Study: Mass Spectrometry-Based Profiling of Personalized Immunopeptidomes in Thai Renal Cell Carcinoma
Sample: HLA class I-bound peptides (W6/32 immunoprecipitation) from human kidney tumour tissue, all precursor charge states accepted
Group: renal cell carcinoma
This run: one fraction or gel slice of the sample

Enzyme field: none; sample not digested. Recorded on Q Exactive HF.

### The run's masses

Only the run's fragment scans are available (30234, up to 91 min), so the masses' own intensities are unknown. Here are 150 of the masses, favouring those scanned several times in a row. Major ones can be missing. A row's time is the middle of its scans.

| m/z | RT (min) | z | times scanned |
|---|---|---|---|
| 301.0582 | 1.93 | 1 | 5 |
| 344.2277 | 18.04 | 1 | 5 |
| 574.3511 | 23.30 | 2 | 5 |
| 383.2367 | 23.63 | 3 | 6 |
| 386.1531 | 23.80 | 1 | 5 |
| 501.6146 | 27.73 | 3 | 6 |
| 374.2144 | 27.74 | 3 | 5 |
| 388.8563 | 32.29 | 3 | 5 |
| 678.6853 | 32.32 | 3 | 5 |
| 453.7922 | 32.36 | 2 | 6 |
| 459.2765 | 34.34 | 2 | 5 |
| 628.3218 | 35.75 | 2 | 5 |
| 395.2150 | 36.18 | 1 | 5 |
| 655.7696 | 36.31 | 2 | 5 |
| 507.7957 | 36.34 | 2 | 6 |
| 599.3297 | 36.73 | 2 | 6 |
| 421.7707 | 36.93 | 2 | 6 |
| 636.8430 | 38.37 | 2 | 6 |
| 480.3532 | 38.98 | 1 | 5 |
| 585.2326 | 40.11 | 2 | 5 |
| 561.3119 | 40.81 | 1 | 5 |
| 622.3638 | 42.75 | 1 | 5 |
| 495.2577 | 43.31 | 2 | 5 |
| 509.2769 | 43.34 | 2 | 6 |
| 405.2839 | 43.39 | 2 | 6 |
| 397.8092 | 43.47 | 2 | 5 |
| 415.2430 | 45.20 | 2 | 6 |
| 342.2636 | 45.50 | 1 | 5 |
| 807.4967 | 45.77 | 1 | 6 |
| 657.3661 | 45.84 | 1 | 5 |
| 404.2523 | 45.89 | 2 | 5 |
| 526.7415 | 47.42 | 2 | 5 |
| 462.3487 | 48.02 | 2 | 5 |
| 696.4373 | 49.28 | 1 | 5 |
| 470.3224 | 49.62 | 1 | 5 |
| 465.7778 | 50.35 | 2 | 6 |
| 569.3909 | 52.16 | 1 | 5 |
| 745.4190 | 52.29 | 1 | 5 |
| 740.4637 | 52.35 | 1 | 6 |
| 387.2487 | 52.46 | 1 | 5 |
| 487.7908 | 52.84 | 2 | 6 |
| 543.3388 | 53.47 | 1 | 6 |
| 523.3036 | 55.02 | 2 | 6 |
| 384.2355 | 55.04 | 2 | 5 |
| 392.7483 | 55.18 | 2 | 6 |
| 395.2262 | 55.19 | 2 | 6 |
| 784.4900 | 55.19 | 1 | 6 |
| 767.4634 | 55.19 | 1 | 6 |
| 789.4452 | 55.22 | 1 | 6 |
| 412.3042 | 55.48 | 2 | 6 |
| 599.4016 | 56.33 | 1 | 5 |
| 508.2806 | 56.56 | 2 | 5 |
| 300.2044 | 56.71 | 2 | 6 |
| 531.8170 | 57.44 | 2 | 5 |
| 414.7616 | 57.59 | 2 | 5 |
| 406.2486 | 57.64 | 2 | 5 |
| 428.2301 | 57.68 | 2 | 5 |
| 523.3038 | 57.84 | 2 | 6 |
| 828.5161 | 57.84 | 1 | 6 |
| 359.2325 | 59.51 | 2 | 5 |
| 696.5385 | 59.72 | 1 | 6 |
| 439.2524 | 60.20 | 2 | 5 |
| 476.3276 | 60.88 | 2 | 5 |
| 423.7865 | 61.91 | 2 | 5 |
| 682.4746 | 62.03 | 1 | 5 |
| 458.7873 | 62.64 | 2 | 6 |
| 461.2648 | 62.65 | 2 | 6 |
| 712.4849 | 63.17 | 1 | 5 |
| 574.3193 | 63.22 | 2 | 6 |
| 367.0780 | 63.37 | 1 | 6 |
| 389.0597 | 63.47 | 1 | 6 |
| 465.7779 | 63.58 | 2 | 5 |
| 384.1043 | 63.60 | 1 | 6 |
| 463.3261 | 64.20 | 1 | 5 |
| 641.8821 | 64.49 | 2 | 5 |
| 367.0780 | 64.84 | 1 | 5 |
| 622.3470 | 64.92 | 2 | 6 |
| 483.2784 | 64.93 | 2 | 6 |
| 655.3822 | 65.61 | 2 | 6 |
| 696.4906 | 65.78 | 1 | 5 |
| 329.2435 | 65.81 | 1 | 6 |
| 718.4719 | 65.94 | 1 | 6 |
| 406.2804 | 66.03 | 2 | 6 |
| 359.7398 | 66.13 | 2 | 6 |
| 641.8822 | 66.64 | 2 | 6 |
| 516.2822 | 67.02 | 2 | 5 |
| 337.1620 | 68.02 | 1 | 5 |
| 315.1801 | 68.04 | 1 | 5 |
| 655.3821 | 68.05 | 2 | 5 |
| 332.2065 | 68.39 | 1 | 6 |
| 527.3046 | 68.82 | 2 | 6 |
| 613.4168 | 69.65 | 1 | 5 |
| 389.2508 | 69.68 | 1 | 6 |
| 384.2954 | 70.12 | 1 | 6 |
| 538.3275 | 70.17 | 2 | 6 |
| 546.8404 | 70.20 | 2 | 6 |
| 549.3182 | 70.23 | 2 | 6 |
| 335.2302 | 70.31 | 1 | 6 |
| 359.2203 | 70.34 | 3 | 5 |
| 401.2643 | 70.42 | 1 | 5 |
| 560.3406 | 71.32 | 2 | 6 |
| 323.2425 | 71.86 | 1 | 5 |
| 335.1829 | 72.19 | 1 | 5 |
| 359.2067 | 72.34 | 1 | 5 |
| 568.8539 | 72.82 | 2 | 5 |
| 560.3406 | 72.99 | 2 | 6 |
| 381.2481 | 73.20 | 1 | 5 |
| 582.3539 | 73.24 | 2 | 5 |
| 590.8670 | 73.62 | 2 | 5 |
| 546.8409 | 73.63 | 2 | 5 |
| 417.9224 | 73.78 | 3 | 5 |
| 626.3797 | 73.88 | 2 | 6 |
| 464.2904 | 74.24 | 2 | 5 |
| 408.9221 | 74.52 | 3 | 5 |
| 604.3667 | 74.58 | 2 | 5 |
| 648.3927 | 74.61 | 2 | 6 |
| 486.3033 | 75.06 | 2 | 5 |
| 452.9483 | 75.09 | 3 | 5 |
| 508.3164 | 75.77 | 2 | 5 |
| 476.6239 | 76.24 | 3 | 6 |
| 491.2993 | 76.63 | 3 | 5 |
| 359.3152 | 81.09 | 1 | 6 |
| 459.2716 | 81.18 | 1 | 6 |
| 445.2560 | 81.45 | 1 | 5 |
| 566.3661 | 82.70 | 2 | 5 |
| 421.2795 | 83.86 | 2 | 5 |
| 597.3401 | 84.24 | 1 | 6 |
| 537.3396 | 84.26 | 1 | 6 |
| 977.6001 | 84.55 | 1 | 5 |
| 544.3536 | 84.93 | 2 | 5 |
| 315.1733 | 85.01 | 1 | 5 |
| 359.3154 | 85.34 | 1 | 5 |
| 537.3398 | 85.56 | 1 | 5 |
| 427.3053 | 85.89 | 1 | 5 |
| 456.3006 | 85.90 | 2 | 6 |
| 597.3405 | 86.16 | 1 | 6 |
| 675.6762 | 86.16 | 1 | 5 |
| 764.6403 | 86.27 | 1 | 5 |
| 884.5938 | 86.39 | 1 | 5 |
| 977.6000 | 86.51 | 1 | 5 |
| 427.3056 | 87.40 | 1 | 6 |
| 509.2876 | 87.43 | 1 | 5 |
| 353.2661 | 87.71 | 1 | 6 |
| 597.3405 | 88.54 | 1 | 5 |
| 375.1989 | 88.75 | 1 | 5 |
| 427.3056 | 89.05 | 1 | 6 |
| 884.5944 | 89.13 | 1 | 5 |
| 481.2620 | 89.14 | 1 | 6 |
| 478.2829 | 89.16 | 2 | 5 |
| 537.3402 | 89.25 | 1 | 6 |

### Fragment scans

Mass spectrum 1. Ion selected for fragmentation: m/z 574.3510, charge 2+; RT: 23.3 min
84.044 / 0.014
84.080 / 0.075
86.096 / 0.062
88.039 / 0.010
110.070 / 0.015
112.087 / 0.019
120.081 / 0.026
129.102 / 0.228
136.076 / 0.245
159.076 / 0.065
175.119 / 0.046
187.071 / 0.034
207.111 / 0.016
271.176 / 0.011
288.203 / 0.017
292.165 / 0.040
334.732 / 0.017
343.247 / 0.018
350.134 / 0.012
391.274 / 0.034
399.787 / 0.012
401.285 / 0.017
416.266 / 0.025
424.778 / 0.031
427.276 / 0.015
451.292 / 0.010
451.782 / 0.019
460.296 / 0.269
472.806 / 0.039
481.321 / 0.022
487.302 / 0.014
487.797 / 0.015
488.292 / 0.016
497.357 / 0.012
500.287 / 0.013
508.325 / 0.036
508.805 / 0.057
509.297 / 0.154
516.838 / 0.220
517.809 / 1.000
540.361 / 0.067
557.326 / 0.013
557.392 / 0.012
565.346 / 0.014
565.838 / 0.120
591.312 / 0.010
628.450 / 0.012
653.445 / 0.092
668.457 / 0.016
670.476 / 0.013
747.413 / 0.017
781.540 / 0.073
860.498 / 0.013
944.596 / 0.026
Assignments: 288.203 y2 +RI, 401.285 y3 +I, 557.392 y4 +R, 670.476 y5 +I, 399.787 y6++ +K, 481.321 y7++ +Y, 516.838 y8++ +A, 187.071 b2 +DA, 350.134 b3 +Y, 591.312 b5 +KI, 747.413 b6 +R, 860.498 b7 +I, 508.805 b8++ +R, 271.176 y2-NH3, 540.361 y4-NH3, 653.445 y5-NH3, 781.540 y6-NH3, 391.274 y6-NH3++, 944.596 y7-NH3, 472.806 y7-NH3++, 508.325 y8-NH3++, 500.287 b8-NH3++, 88.039 a1, 159.076 a2, 565.346 prec-H2O++, 565.838 prec-NH3++, 84.080 immonium K-NH3, 86.096 immonium L/I, 112.087 immonium R-NH3, 136.076 immonium Y
Best match: DAYKIRIRI
Confidence: very strong, 99%

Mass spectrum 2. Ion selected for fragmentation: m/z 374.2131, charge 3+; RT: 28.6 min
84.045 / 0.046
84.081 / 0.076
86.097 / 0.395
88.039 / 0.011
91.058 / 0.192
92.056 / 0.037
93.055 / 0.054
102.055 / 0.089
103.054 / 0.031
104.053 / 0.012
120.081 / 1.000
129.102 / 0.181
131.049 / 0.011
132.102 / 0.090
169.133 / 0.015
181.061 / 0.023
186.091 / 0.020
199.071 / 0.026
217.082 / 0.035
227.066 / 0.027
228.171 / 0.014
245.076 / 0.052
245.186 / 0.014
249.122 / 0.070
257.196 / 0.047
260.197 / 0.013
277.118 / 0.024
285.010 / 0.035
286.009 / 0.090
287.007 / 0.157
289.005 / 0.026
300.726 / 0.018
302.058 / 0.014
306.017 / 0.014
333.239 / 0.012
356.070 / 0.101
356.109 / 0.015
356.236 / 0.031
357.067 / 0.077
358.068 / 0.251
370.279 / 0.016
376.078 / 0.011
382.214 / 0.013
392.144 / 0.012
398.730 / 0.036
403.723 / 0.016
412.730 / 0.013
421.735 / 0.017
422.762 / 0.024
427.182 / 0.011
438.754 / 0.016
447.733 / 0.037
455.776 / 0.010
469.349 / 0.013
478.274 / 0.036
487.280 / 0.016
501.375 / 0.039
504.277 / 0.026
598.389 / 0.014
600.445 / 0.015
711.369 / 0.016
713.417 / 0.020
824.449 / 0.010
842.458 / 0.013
Assignments: 132.102 y1 +L, 245.186 y2 +L, 501.375 y4 +KK, 600.445 y5 +V, 300.726 y5++, 422.762 y7++ +DE, 487.280 y8++ +E, 277.118 b2 +FE, 392.144 b3 +D, 478.274 y8-H2O++, 249.122 a2, 217.082 int. ED-CO, 227.066 int. ED-H2O, 228.171 int. VK, 245.076 int. ED, 257.196 int. KK, 370.279 int. KKL, 469.349 int. VKKL, 84.045 immonium E-H2O, 84.081 immonium K-NH3, 86.097 immonium L/I, 88.039 immonium D, 102.055 immonium E, 120.081 immonium F
Best match: FEDEVKKLL
Confidence: very strong, 99%

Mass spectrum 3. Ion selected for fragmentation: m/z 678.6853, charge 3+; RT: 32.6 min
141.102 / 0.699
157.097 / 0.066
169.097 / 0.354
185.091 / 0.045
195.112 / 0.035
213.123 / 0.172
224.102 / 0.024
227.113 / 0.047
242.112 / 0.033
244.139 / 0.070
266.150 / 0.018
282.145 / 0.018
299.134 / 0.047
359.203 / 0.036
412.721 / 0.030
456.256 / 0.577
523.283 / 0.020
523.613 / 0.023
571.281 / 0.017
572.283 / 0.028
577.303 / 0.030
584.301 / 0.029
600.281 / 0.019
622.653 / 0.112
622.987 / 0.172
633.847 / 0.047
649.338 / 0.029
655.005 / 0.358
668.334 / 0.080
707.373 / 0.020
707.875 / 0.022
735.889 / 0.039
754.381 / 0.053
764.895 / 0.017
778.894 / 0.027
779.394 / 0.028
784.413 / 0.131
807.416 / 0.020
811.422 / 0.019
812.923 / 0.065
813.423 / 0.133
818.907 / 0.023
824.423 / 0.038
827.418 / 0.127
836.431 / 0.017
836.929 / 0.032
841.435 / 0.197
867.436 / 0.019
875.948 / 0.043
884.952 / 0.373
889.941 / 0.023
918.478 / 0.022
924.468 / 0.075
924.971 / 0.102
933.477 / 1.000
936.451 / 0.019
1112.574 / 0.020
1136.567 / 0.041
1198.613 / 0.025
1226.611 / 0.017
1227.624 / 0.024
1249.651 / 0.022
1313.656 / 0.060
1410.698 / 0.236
Assignments: 213.123 y2 +PP, 456.256 y4 +SR, 571.281 y5 +D, 668.334 y6 +P, 412.721 y7++ +R, 577.303 y10++ +SIE, 633.847 y11++ +L, 707.373 y12++ +F, 735.889 y13++ +G, 784.413 y14++ +P, 812.923 y15++ +G, 841.435 y16++ +G, 884.952 y17++ +S, 933.477 y18++ +P, 622.653 y18+++, 655.005 y19+++ +P, 169.097 b2 +AP, 266.150 b3 +P, 195.112 y2-H2O, 807.416 y7-NH3, 936.451 y8-NH3, 1136.567 y10-NH3, 1249.651 y11-NH3, 875.948 y17-H2O++, 924.468 y18-H2O++, 924.971 y18-NH3++, 141.102 a2, 157.097 int. PS-CO, 185.091 int. PS, 224.102 int. PSG-H2O, 242.112 int. PSG, 244.139 int. SR, 282.145 int. PPS, 299.134 int. PSGG, 622.987 y18+++ M+1, 707.875 y12++ M+1
Best match: APPSGGPGFLSIERPDSRPP
Confidence: very strong, 99%

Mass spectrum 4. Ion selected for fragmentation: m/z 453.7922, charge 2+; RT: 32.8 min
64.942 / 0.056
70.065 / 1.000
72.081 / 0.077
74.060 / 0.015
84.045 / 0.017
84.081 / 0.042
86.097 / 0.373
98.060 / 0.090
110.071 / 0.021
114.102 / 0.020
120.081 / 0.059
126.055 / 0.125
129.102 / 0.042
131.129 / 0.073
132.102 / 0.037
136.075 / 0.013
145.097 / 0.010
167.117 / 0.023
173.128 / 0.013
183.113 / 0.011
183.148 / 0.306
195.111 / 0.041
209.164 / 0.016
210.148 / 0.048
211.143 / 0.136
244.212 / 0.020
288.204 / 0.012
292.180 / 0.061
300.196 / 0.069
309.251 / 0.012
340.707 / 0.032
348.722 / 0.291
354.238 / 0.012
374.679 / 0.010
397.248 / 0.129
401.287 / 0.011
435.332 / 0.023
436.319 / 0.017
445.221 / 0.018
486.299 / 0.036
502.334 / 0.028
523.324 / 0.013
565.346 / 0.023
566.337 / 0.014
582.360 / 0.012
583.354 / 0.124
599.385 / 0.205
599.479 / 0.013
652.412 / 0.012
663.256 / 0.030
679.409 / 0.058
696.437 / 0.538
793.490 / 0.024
Assignments: 132.102 y1 +I, 288.204 y2 +R, 401.287 y3 +L, 502.334 y4 +T, 599.385 y5 +P, 300.196 y5++, 696.437 y6 +P, 348.722 y6++, 793.490 y7 +P, 397.248 y7++, 211.143 b2 +LP, 582.360 y5-NH3, 679.409 y6-NH3, 183.148 a2, 167.117 int. PP-CO, 195.111 int. PP, 565.346 int. PPTLR, 70.065 immonium P, 74.060 immonium T, 86.097 immonium L/I
Best match: LPPPTLRI
Confidence: very strong, 99%

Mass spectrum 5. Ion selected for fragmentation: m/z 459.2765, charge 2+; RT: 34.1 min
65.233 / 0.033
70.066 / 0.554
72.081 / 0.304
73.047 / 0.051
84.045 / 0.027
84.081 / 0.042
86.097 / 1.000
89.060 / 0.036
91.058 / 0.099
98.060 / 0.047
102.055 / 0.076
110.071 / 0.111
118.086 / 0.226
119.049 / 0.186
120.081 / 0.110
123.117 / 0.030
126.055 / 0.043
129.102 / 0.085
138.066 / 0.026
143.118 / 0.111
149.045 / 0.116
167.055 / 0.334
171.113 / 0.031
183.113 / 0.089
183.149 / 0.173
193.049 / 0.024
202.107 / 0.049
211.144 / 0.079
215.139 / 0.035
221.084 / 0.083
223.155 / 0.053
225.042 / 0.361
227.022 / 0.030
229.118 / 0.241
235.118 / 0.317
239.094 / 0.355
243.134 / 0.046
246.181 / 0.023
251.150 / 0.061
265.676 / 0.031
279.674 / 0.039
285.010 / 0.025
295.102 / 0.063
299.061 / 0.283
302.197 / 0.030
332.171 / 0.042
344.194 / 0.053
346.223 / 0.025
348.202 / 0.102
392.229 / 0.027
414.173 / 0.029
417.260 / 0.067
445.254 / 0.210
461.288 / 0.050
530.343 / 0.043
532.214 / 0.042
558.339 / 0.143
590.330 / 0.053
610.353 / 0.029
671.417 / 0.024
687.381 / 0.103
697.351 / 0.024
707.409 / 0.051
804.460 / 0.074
Assignments: 118.086 y1 +V, 610.353 y5, 707.409 y6 +P, 804.460 y7 +P, 211.144 b2 +LP, 445.254 b4 +PH, 558.339 b5 +I, 279.674 b5++, 671.417 b6 +L, 229.118 y2-H2O, 183.149 a2, 417.260 a4, 530.343 a5, 215.139 int. LE-CO, 223.155 int. HI-CO, 235.118 int. PH, 243.134 int. LE, 251.150 int. HI, 332.171 int. PPH, 348.202 int. PHI, 461.288 int. PHIL, 590.330 int. PHILE, 687.381 int. PPHILE, 70.066 immonium P, 72.081 immonium V, 84.045 immonium E-H2O, 86.097 immonium L/I, 102.055 immonium E, 110.071 immonium H
Best match: LPPHILEV
Confidence: very strong, 99%

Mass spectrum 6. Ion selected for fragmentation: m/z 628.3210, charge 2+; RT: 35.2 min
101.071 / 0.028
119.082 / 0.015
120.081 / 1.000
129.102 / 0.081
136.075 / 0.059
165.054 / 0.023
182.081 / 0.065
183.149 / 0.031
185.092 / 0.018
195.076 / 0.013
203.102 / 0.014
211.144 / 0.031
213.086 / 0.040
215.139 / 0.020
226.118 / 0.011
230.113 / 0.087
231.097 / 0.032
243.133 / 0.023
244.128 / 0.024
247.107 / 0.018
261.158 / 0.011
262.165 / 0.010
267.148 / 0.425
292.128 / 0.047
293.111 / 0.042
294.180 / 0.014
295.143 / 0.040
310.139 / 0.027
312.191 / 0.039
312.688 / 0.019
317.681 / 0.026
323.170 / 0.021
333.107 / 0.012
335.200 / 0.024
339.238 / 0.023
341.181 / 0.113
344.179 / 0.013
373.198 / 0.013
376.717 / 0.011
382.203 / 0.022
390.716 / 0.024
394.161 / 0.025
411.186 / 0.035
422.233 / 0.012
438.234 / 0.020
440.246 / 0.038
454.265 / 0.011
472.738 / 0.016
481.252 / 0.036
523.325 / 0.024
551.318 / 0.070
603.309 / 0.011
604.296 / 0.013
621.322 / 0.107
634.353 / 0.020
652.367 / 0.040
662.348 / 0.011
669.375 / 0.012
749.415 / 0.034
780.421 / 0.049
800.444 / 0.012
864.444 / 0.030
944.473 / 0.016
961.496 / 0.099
Assignments: 182.081 y1 +Y, 310.139 y2 +Q, 411.186 y3 +T, 621.322 y5 +PI, 749.415 y6 +K, 864.444 y7 +D, 961.496 y8 +P, 481.252 y8++, 295.143 b2 +FF, 292.128 y2-H2O, 293.111 y2-NH3, 394.161 y3-NH3, 603.309 y5-H2O, 604.296 y5-NH3, 944.473 y8-NH3, 472.738 y8-NH3++, 267.148 a2, 183.149 int. PI-CO, 185.092 int. PD-CO, 211.144 int. PI, 213.086 int. PD, 215.139 int. IT, 230.113 int. TQ, 244.128 int. DK, 294.180 int. PIT-H2O, 312.191 int. PIT, 339.238 int. KPI, 341.181 int. PDK, 438.234 int. PDKP, 440.246 int. PITQ, 454.265 int. DKPI, 551.318 int. PDKPI, 652.367 int. PDKPIT, 101.071 immonium Q, 120.081 immonium F, 136.075 immonium Y
Best match: FFPDKPITQY
Confidence: very strong, 99%

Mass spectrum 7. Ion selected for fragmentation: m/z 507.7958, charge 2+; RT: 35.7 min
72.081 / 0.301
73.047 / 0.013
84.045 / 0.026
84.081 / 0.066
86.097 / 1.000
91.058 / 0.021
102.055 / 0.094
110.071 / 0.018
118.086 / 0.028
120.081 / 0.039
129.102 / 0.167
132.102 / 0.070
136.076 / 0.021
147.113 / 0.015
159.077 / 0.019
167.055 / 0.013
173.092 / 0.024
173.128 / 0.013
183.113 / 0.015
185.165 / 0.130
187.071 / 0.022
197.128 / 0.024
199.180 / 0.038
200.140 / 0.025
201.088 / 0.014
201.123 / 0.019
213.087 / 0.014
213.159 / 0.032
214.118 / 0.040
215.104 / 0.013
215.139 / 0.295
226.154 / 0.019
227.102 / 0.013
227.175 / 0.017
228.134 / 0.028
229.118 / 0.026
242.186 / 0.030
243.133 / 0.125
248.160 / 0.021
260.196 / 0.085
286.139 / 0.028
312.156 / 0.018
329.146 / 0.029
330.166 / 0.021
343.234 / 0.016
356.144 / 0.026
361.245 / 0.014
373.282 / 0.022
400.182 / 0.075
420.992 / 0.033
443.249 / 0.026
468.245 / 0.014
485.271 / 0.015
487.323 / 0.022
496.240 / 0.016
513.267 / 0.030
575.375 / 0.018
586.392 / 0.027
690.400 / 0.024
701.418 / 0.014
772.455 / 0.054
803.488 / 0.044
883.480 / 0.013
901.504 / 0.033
Assignments: 132.102 y1 +L, 260.196 y2 +K, 373.282 y3 +I, 487.323 y4 +N, 586.392 y5 +V, 701.418 y6 +D, 772.455 y7 +A, 901.504 y8 +E, 243.133 b2 +LE, 883.480 b8, 242.186 y2-H2O, 215.139 a2, 159.077 int. AD-CO, 173.092 int. EA-CO, 187.071 int. AD, 200.140 int. NI-CO, 201.088 int. EA, 214.118 int. VN, 215.104 int. DV, 228.134 int. NI, 286.139 int. ADV, 329.146 int. DVN, 400.182 int. ADVN, 72.081 immonium V, 84.045 immonium E-H2O, 84.081 immonium K-NH3, 86.097 immonium L/I, 102.055 immonium E
Best match: LEADVNIKL
Confidence: very strong, 98%

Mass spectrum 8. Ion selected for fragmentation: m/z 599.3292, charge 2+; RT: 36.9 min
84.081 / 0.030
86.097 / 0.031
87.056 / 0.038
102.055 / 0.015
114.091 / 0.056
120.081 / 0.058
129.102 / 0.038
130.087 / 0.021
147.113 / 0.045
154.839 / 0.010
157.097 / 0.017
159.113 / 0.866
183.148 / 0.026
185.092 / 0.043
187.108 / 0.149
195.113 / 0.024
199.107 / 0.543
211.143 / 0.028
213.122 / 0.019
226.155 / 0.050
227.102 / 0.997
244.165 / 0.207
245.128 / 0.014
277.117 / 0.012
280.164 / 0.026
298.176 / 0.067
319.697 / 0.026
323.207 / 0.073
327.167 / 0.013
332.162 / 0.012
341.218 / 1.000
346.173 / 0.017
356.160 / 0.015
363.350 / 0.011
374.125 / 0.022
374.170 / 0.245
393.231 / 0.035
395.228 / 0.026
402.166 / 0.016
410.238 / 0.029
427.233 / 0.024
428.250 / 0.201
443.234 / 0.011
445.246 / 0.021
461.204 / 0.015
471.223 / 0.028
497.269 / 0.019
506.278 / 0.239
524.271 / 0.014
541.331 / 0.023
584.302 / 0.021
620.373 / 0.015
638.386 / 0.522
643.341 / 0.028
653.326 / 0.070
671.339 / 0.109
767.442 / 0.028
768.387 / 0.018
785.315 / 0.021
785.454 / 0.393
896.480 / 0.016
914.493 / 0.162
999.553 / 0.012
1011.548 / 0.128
Assignments: 147.113 y1 +K, 244.165 y2 +P, 341.218 y3 +P, 428.250 y4 +S, 541.331 y5 +L, 638.386 y6 +P, 319.697 y6++, 785.454 y7 +F, 393.231 y7++, 914.493 y8 +E, 1011.548 y9 +P, 506.278 y9++, 187.108 b2 +SV, 129.102 y1-H2O, 130.087 y1-NH3, 226.155 y2-H2O, 323.207 y3-H2O, 410.238 y4-H2O, 620.373 y6-H2O, 767.442 y7-H2O, 896.480 y8-H2O, 497.269 y9-H2O++, 159.113 a2, 157.097 int. SP-CO, 183.148 int. PL-CO, 185.092 int. SP, 195.113 int. PP, 199.107 int. PE-CO, 211.143 int. PL, 227.102 int. PE, 245.128 int. FP, 277.117 int. EF, 280.164 int. PLS-H2O, 298.176 int. PLS, 356.160 int. PEF-H2O, 374.170 int. PEF, 395.228 int. PLSP, 445.246 int. FPLS, 471.223 int. PEFP, 584.302 int. PEFPL, 671.339 int. PEFPLS, 84.081 immonium K-NH3, 86.097 immonium L/I, 102.055 immonium E, 120.081 immonium F
Best match: SVPEFPLSPPK
Confidence: very strong, 99%

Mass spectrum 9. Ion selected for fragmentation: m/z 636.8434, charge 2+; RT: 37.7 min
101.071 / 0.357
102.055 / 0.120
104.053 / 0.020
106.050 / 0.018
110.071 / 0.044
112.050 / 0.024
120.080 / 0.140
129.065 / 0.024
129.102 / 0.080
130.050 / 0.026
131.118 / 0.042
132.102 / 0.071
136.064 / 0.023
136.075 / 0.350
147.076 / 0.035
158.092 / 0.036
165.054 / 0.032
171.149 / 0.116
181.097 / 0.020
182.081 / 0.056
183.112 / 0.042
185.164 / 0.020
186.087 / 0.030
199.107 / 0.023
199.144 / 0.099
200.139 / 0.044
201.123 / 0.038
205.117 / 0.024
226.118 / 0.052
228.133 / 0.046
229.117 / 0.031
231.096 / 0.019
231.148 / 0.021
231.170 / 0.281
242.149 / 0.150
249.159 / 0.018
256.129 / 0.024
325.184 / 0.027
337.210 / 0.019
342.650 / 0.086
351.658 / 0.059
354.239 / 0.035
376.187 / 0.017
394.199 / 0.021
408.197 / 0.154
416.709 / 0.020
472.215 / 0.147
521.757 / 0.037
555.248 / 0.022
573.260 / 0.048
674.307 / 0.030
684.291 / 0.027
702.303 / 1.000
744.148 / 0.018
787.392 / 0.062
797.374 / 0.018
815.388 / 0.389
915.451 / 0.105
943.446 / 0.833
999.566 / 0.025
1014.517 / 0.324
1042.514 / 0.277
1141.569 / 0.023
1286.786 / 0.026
Assignments: 132.102 y1 +L, 231.170 y2 +V, 472.215 b4, 573.260 b5 +T, 702.303 b6 +E, 351.658 b6++, 815.388 b7 +I, 408.197 b7++, 943.446 b8 +Q, 1042.514 b9 +V, 521.757 b9++, 555.248 b5-H2O, 684.291 b6-H2O, 342.650 b6-H2O++, 797.374 b7-H2O, 674.307 a6, 787.392 a7, 915.451 a8, 1014.517 a9, 171.149 int. VV-CO, 199.144 int. VV, 200.139 int. QV-CO, 228.133 int. QV, 231.096 int. TE, 242.149 int. IQ, 101.071 immonium Q, 102.055 immonium E
Best match: READTEIQVVL
Confidence: very strong, 99%

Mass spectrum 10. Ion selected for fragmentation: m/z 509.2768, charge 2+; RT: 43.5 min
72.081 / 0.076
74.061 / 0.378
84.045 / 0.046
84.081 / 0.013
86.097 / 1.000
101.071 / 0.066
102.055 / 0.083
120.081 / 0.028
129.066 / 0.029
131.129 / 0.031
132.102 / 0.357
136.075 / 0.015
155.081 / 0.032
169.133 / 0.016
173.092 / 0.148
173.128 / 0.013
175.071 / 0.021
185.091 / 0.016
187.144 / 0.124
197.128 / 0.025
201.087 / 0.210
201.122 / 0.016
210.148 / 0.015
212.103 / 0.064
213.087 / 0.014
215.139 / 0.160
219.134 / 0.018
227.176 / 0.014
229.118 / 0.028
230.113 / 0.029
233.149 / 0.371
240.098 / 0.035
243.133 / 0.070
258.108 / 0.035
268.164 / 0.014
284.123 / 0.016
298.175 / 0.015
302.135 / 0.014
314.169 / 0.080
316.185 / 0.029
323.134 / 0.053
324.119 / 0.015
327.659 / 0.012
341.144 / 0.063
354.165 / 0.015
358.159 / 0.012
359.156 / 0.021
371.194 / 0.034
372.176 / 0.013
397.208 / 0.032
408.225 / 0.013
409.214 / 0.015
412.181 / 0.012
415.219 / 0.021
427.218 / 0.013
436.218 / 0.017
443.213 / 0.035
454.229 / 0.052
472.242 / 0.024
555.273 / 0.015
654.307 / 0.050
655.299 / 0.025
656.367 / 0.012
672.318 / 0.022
Assignments: 132.102 y1 +L, 233.149 y2 +T, 201.087 b2 +AE, 314.169 b3 +I, 443.213 b4 +E, 672.318 b6 +QT, 215.139 y2-H2O, 654.307 b6-H2O, 655.299 b6-NH3, 173.092 a2, 415.219 a4, 212.103 int. QT-H2O, 230.113 int. QT, 240.098 int. EQ-H2O, 243.133 int. EI, 258.108 int. EQ, 298.175 int. TIT-H2O, 316.185 int. TIT, 341.144 int. EQT-H2O, 354.165 int. EIE-H2O, 359.156 int. EQT, 371.194 int. IEQ, 372.176 int. EIE, 472.242 int. IEQT, 74.061 immonium T, 84.045 immonium E-H2O, 86.097 immonium L/I, 101.071 immonium Q, 102.055 immonium E
Best match: AEIEQTITL
Confidence: very strong, 98%

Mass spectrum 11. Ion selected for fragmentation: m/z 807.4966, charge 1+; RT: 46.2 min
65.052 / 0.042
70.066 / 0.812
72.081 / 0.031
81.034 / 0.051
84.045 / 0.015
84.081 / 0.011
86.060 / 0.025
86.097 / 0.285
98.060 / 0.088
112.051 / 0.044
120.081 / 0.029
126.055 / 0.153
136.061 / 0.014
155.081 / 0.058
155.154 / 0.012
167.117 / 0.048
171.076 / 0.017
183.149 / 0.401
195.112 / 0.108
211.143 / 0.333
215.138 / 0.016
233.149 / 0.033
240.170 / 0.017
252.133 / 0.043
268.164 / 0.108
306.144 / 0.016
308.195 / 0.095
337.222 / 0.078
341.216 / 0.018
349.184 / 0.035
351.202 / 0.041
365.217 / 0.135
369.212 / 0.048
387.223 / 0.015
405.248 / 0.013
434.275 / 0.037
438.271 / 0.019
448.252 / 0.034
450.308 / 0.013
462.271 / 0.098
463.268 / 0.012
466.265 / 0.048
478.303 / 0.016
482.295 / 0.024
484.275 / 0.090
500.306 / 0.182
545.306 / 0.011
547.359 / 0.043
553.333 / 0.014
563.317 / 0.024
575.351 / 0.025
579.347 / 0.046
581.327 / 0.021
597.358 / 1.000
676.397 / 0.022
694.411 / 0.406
Assignments: 233.149 y2 +TI, 500.306 y5 +PGL, 597.358 y6 +P, 694.411 y7 +P, 211.143 b2 +LP, 308.195 b3 +P, 405.248 b4 +P, 462.271 b5 +G, 575.351 b6 +L, 676.397 b7 +T, 215.138 y2-H2O, 482.295 y5-H2O, 579.347 y6-H2O, 183.149 a2, 434.275 a5, 547.359 a6, 155.081 int. PG, 167.117 int. PP-CO, 195.112 int. PP, 252.133 int. PPG, 268.164 int. PGL, 349.184 int. PPPG, 365.217 int. PPGL, 369.212 int. PGLT, 466.265 int. PPGLT, 563.317 int. PPPGLT, 70.066 immonium P, 86.097 immonium L/I
Best match: LPPPGLTI
Confidence: strong, 85%
Alternatives: LPPGLPLT [very weak, 10%]

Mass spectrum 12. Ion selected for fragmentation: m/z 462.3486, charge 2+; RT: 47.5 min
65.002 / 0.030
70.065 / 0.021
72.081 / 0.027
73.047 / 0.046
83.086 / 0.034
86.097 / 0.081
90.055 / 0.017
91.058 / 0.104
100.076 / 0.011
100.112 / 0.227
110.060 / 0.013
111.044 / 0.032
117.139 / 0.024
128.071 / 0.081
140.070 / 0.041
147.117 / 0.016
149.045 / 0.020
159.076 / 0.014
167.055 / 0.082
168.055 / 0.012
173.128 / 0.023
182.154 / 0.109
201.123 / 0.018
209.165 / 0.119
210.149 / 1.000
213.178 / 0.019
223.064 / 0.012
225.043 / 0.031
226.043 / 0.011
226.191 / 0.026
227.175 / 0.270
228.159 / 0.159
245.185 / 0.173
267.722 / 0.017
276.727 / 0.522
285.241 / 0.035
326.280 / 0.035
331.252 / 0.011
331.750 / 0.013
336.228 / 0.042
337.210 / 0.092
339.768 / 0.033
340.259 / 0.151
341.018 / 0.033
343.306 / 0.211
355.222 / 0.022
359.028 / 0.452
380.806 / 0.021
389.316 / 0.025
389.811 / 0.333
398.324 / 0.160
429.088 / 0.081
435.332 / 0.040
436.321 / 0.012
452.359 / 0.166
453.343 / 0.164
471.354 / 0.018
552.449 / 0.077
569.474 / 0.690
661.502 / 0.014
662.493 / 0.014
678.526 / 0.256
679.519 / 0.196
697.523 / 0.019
Assignments: 245.185 y2 +LL, 471.354 y4 +LL, 697.523 y6 +LL, 227.175 b2 +LL, 340.259 b3 +L, 453.343 b4 +L, 209.165 b2-H2O, 435.332 b4-H2O, 661.502 b6-H2O, 86.097 immonium L/I
Best match: LLLLLLLL
Confidence: very weak, 25%
Alternatives: IILLLLLI [very weak, 10%]; ILLLLLII [very weak, 10%]; anything else [weak, 55%]

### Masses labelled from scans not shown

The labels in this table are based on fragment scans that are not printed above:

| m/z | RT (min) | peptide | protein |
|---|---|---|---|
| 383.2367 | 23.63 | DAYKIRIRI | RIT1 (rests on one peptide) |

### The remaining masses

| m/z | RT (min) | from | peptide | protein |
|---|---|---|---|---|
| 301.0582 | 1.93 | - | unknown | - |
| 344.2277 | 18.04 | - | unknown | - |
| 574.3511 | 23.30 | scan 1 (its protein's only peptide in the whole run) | DAYKIRIRI | RIT1 (rests on one peptide) |
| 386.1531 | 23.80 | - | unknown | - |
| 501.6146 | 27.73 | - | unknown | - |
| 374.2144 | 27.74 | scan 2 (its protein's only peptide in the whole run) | FEDEVKKLL | BZW1 (rests on one peptide) |
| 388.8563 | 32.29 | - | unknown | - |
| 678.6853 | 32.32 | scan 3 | APPSGGPGFLSIERPDSRPP | C4A (or a close relative) |
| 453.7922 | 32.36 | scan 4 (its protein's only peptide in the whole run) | LPPPTLRI | PEX39 (rests on one peptide) |
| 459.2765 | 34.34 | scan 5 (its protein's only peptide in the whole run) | LPPHILEV | DDX23 (rests on one peptide) |
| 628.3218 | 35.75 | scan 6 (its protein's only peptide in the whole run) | FFPDKPITQY | DDOST (rests on one peptide) |
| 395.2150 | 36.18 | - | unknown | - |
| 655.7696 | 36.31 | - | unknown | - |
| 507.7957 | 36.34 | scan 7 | LEADVNIKL | SRP54 |
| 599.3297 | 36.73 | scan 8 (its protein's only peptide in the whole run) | SVPEFPLSPPK | STMN1 (rests on one peptide) |
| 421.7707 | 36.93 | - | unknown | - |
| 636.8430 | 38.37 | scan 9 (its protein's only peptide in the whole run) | READTEIQVVL | AMN (rests on one peptide) |
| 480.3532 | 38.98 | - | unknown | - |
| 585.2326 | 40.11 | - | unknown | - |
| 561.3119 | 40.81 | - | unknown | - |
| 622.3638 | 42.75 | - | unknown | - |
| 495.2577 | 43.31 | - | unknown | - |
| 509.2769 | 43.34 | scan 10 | AEIEQTITL | ANK2 |
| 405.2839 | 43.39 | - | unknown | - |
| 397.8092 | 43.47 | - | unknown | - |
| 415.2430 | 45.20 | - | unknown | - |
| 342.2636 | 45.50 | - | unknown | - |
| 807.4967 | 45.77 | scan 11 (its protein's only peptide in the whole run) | LPPPGLTI | MITF (rests on one peptide) |
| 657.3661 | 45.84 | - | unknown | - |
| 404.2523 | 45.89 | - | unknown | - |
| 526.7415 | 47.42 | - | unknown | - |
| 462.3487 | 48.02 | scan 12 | LLLLLLLL (only a guess) | SYNE2 (or a close relative), if the peptide is right |
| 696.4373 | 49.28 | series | likely a PEG-type polymer or detergent, one of a series with steps of C2H4O | - |
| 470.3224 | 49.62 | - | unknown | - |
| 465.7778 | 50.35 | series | likely a PEG-type polymer or detergent, one of a series with steps of C2H4O | - |
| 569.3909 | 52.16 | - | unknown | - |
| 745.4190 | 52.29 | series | likely a PEG-type polymer or detergent, one of a series with steps of C2H4O | - |
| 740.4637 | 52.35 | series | likely a PEG-type polymer or detergent, one of a series with steps of C2H4O | - |
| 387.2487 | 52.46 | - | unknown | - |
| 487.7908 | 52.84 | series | likely a PEG-type polymer or detergent, one of a series with steps of C2H4O | - |
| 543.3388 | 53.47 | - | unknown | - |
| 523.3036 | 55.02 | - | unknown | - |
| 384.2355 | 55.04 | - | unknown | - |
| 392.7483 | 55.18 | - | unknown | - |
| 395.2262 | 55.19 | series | likely a PEG-type polymer or detergent, one of a series with steps of C2H4O | - |
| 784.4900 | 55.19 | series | likely a PEG-type polymer or detergent, one of a series with steps of C2H4O | - |
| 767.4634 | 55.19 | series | likely a PEG-type polymer or detergent, one of a series with steps of C2H4O | - |
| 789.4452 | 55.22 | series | likely a PEG-type polymer or detergent, one of a series with steps of C2H4O | - |
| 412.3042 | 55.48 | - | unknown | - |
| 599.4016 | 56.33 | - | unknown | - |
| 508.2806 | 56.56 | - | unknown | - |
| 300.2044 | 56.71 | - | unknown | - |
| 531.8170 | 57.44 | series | likely a PEG-type polymer or detergent, one of a series with steps of C2H4O | - |
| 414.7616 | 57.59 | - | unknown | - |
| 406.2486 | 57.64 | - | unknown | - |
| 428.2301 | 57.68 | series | likely a PEG-type polymer or detergent, one of a series with steps of C2H4O | - |
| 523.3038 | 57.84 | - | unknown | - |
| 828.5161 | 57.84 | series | likely a PEG-type polymer or detergent, one of a series with steps of C2H4O | - |
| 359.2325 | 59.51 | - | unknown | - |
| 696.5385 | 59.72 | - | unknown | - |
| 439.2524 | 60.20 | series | likely a PEG-type polymer or detergent, one of a series with steps of C2H4O | - |
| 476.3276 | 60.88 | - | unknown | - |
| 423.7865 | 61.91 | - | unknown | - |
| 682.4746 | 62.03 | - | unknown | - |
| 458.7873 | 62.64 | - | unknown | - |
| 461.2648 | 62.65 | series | likely a PEG-type polymer or detergent, one of a series with steps of C2H4O | - |
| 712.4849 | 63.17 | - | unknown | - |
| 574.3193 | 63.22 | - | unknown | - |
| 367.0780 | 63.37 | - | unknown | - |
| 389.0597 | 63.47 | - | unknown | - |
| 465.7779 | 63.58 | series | likely a PEG-type polymer or detergent, one of a series with steps of C2H4O | - |
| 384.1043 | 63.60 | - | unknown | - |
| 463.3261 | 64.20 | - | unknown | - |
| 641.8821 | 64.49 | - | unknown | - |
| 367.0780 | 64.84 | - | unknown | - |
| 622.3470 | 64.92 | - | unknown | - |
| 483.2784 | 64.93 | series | likely a PEG-type polymer or detergent, one of a series with steps of C2H4O | - |
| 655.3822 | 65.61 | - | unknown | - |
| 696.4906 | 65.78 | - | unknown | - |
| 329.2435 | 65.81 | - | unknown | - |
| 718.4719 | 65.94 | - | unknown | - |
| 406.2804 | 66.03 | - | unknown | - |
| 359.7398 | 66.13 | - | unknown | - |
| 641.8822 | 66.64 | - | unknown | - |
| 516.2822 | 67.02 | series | likely a PEG-type polymer or detergent, one of a series with steps of C2H4O | - |
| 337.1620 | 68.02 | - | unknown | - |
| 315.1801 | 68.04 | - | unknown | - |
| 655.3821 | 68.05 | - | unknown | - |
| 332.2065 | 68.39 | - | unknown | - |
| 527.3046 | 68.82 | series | likely a PEG-type polymer or detergent, one of a series with steps of C2H4O | - |
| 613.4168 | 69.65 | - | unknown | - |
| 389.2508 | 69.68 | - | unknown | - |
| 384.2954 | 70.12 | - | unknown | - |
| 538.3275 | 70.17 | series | likely a PEG-type polymer or detergent, one of a series with steps of C2H4O | - |
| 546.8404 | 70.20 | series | likely a PEG-type polymer or detergent, one of a series with steps of C2H4O | - |
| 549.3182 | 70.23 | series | likely a PEG-type polymer or detergent, one of a series with steps of C2H4O | - |
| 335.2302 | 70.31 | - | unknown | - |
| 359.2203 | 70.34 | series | likely a PEG-type polymer or detergent, one of a series with steps of C2H4O | - |
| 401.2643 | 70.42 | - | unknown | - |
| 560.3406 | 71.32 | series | likely a PEG-type polymer or detergent, one of a series with steps of C2H4O | - |
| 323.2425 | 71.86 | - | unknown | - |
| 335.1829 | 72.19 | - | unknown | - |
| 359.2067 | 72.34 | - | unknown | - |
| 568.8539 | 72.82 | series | likely a PEG-type polymer or detergent, one of a series with steps of C2H4O | - |
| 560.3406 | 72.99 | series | likely a PEG-type polymer or detergent, one of a series with steps of C2H4O | - |
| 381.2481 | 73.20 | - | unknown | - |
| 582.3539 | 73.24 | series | likely a PEG-type polymer or detergent, one of a series with steps of C2H4O | - |
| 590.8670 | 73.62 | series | likely a PEG-type polymer or detergent, one of a series with steps of C2H4O | - |
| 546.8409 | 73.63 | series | likely a PEG-type polymer or detergent, one of a series with steps of C2H4O | - |
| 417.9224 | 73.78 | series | likely a PEG-type polymer or detergent, one of a series with steps of C2H4O | - |
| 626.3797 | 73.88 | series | likely a PEG-type polymer or detergent, one of a series with steps of C2H4O | - |
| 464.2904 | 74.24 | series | likely a PEG-type polymer or detergent, one of a series with steps of C2H4O | - |
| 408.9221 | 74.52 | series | likely a PEG-type polymer or detergent, one of a series with steps of C2H4O | - |
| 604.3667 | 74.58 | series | likely a PEG-type polymer or detergent, one of a series with steps of C2H4O | - |
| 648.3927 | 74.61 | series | likely a PEG-type polymer or detergent, one of a series with steps of C2H4O | - |
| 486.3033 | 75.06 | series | likely a PEG-type polymer or detergent, one of a series with steps of C2H4O | - |
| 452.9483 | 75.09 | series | likely a PEG-type polymer or detergent, one of a series with steps of C2H4O | - |
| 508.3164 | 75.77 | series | likely a PEG-type polymer or detergent, one of a series with steps of C2H4O | - |
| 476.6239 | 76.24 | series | likely a PEG-type polymer or detergent, one of a series with steps of C2H4O | - |
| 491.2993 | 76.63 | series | likely a PEG-type polymer or detergent, one of a series with steps of C2H4O | - |
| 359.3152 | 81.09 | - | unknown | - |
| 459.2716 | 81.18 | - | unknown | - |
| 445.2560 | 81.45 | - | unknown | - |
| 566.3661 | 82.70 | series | likely a PEG-type polymer or detergent, one of a series with steps of C2H4O | - |
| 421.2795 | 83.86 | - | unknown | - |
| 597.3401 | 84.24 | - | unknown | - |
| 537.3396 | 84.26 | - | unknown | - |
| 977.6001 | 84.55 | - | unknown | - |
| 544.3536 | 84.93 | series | likely a PEG-type polymer or detergent, one of a series with steps of C2H4O | - |
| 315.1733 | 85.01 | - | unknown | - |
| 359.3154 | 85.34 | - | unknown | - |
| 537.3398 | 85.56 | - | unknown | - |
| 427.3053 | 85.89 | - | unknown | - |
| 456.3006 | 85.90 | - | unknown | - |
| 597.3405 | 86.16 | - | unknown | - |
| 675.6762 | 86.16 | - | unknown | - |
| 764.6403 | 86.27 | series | likely a PEG-type polymer or detergent, one of a series with steps of C2H4O | - |
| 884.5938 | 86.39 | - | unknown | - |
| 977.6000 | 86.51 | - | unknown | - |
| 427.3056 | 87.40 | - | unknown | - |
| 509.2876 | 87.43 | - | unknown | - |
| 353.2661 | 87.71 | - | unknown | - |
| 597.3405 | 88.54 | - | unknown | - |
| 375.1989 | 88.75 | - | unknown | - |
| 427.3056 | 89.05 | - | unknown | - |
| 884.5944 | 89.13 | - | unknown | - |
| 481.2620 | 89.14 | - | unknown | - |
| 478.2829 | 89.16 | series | likely a PEG-type polymer or detergent, one of a series with steps of C2H4O | - |
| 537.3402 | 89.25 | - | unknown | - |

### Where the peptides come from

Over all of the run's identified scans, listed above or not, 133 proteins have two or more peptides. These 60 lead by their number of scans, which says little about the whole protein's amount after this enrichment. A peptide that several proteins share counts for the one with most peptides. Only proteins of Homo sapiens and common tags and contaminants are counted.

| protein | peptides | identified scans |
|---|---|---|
| Albumin (ALB, P02768) | 27 | 43 |
| Vimentin (VIM, P08670) | 17 | 22 |
| Clusterin (CLU, P10909) | 7 | 21 |
| Aryl hydrocarbon receptor (AHR, P35869) | 2 | 21 |
| Complement C4-A (C4A, P0C0L4) (or a close relative) | 6 | 18 |
| Signal recognition particle subunit SRP54 (SRP54, P61011) | 2 | 18 |
| Neuroblast differentiation-associated protein AHNAK (AHNAK, Q09666) | 9 | 17 |
| Nesprin-2 (SYNE2, Q8WXH0) | 4 | 14 |
| Apolipoprotein A-IV (APOA4, P06727) | 7 | 10 |
| Apolipoprotein A-II (APOA2, P02652) | 6 | 10 |
| Immunoglobulin kappa constant (IGKC, P01834) (or a close relative) | 4 | 10 |
| T-complex protein 1 subunit beta (CCT2, P78371) | 3 | 10 |
| Immunoglobulin gamma-1 heavy chain (P0DOX5) (or a close relative) | 7 | 9 |
| Glyceraldehyde-3-phosphate dehydrogenase (GAPDH, P04406) | 7 | 8 |
| AP-2 complex subunit mu (AP2M1, Q96CW1) | 3 | 8 |
| HLA class I histocompatibility antigen, A alpha chain (HLA-A, P04439) | 3 | 8 |
| Alpha-2-macroglobulin (A2M, P01023) | 6 | 7 |
| Rho-associated protein kinase 2 (ROCK2, O75116) | 5 | 7 |
| Hemoglobin subunit delta (HBD, P02042) (or a close relative) | 3 | 7 |
| Matrin-3 (MATR3, P43243) | 3 | 7 |
| Apolipoprotein A-I (APOA1, P02647) | 5 | 6 |
| Complement C1q subcomponent subunit B (C1QB, P02746) | 4 | 6 |
| Vacuolar protein sorting-associated protein 35 (VPS35, Q96QK1) | 3 | 6 |
| Keratin, type II cytoskeletal 5 (KRT5, P13647), a common contaminant | 3 | 6 |
| Proliferating cell nuclear antigen (PCNA, P12004) | 2 | 6 |
| Tapasin (TAPBP, O15533) | 2 | 6 |
| E3 ubiquitin-protein ligase HECTD1 (HECTD1, Q9ULT8) | 2 | 6 |
| Transformation/transcription domain-associated protein (TRRAP, Q9Y4A5) | 2 | 6 |
| Exostosin-2 (EXT2, Q93063) | 2 | 6 |
| Pinin (PNN, Q9H307) | 2 | 6 |
| Fructose-bisphosphate aldolase A (ALDOA, P04075) | 5 | 5 |
| HLA class II histocompatibility antigen, DR alpha chain (HLA-DRA, P01903) | 5 | 5 |
| Eukaryotic translation initiation factor 3 subunit C-like protein (EIF3CL, B5ME19) (or a close relative) | 3 | 5 |
| Cohesin subunit SA-2 (STAG2, Q8N3U4) | 3 | 5 |
| Serine hydroxymethyltransferase, mitochondrial (SHMT2, P34897) | 2 | 5 |
| U5 small nuclear ribonucleoprotein 200 kDa helicase (SNRNP200, O75643) | 2 | 5 |
| E3 ubiquitin-protein ligase UBR4 (UBR4, Q5T4S7) | 3 | 4 |
| Active breakpoint cluster region-related protein (ABR, Q12979) | 3 | 4 |
| Tensin-1 (TNS1, Q9HBL0) | 3 | 4 |
| 26S proteasome non-ATPase regulatory subunit 2 (PSMD2, Q13200) | 3 | 4 |
| Protein SON (SON, P18583) | 3 | 4 |
| Dolichyl-diphosphooligosaccharide--protein glycosyltransferase subunit 2 (RPN2, P04844) | 3 | 4 |
| Histone H4 (H4C1, P62805) | 2 | 4 |
| Transportin-1 (TNPO1, Q92973) | 2 | 4 |
| Leucine-rich repeat serine/threonine-protein kinase 2 (LRRK2, Q5S007) | 2 | 4 |
| Heat shock cognate 71 kDa protein (HSPA8, P11142) | 2 | 4 |
| Epidermal growth factor receptor kinase substrate 8 (EPS8, Q12929) | 2 | 4 |
| GPI ethanolamine phosphate transferase 2, catalytic subunit (PIGG, Q5H8A4) | 2 | 4 |
| Serine/threonine-protein kinase Kist (UHMK1, Q8TAS1) | 2 | 4 |
| Actin-related protein 2 (ACTR2, P61160) | 2 | 4 |
| RUN and FYVE domain-containing protein 1 (RUFY1, Q96T51) | 2 | 4 |
| Fragile X messenger ribonucleoprotein 1 (FMR1, Q06787) | 2 | 4 |
| SPARC-like protein 1 (SPARCL1, Q14515) | 2 | 4 |
| Histone acetyltransferase type B catalytic subunit (HAT1, O14929) | 2 | 4 |
| HLA class II histocompatibility antigen gamma chain (CD74, P04233) | 2 | 4 |
| HEAT repeat-containing protein 1 (HEATR1, Q9H583) | 3 | 3 |
| Periodic tryptophan protein 1 homolog (PWP1, Q13610) | 3 | 3 |
| Midasin (MDN1, Q9NU22) | 3 | 3 |
| Plasminogen (PLG, P00747) | 3 | 3 |
| ATP-dependent 6-phosphofructokinase, platelet type (PFKP, Q01813) | 3 | 3 |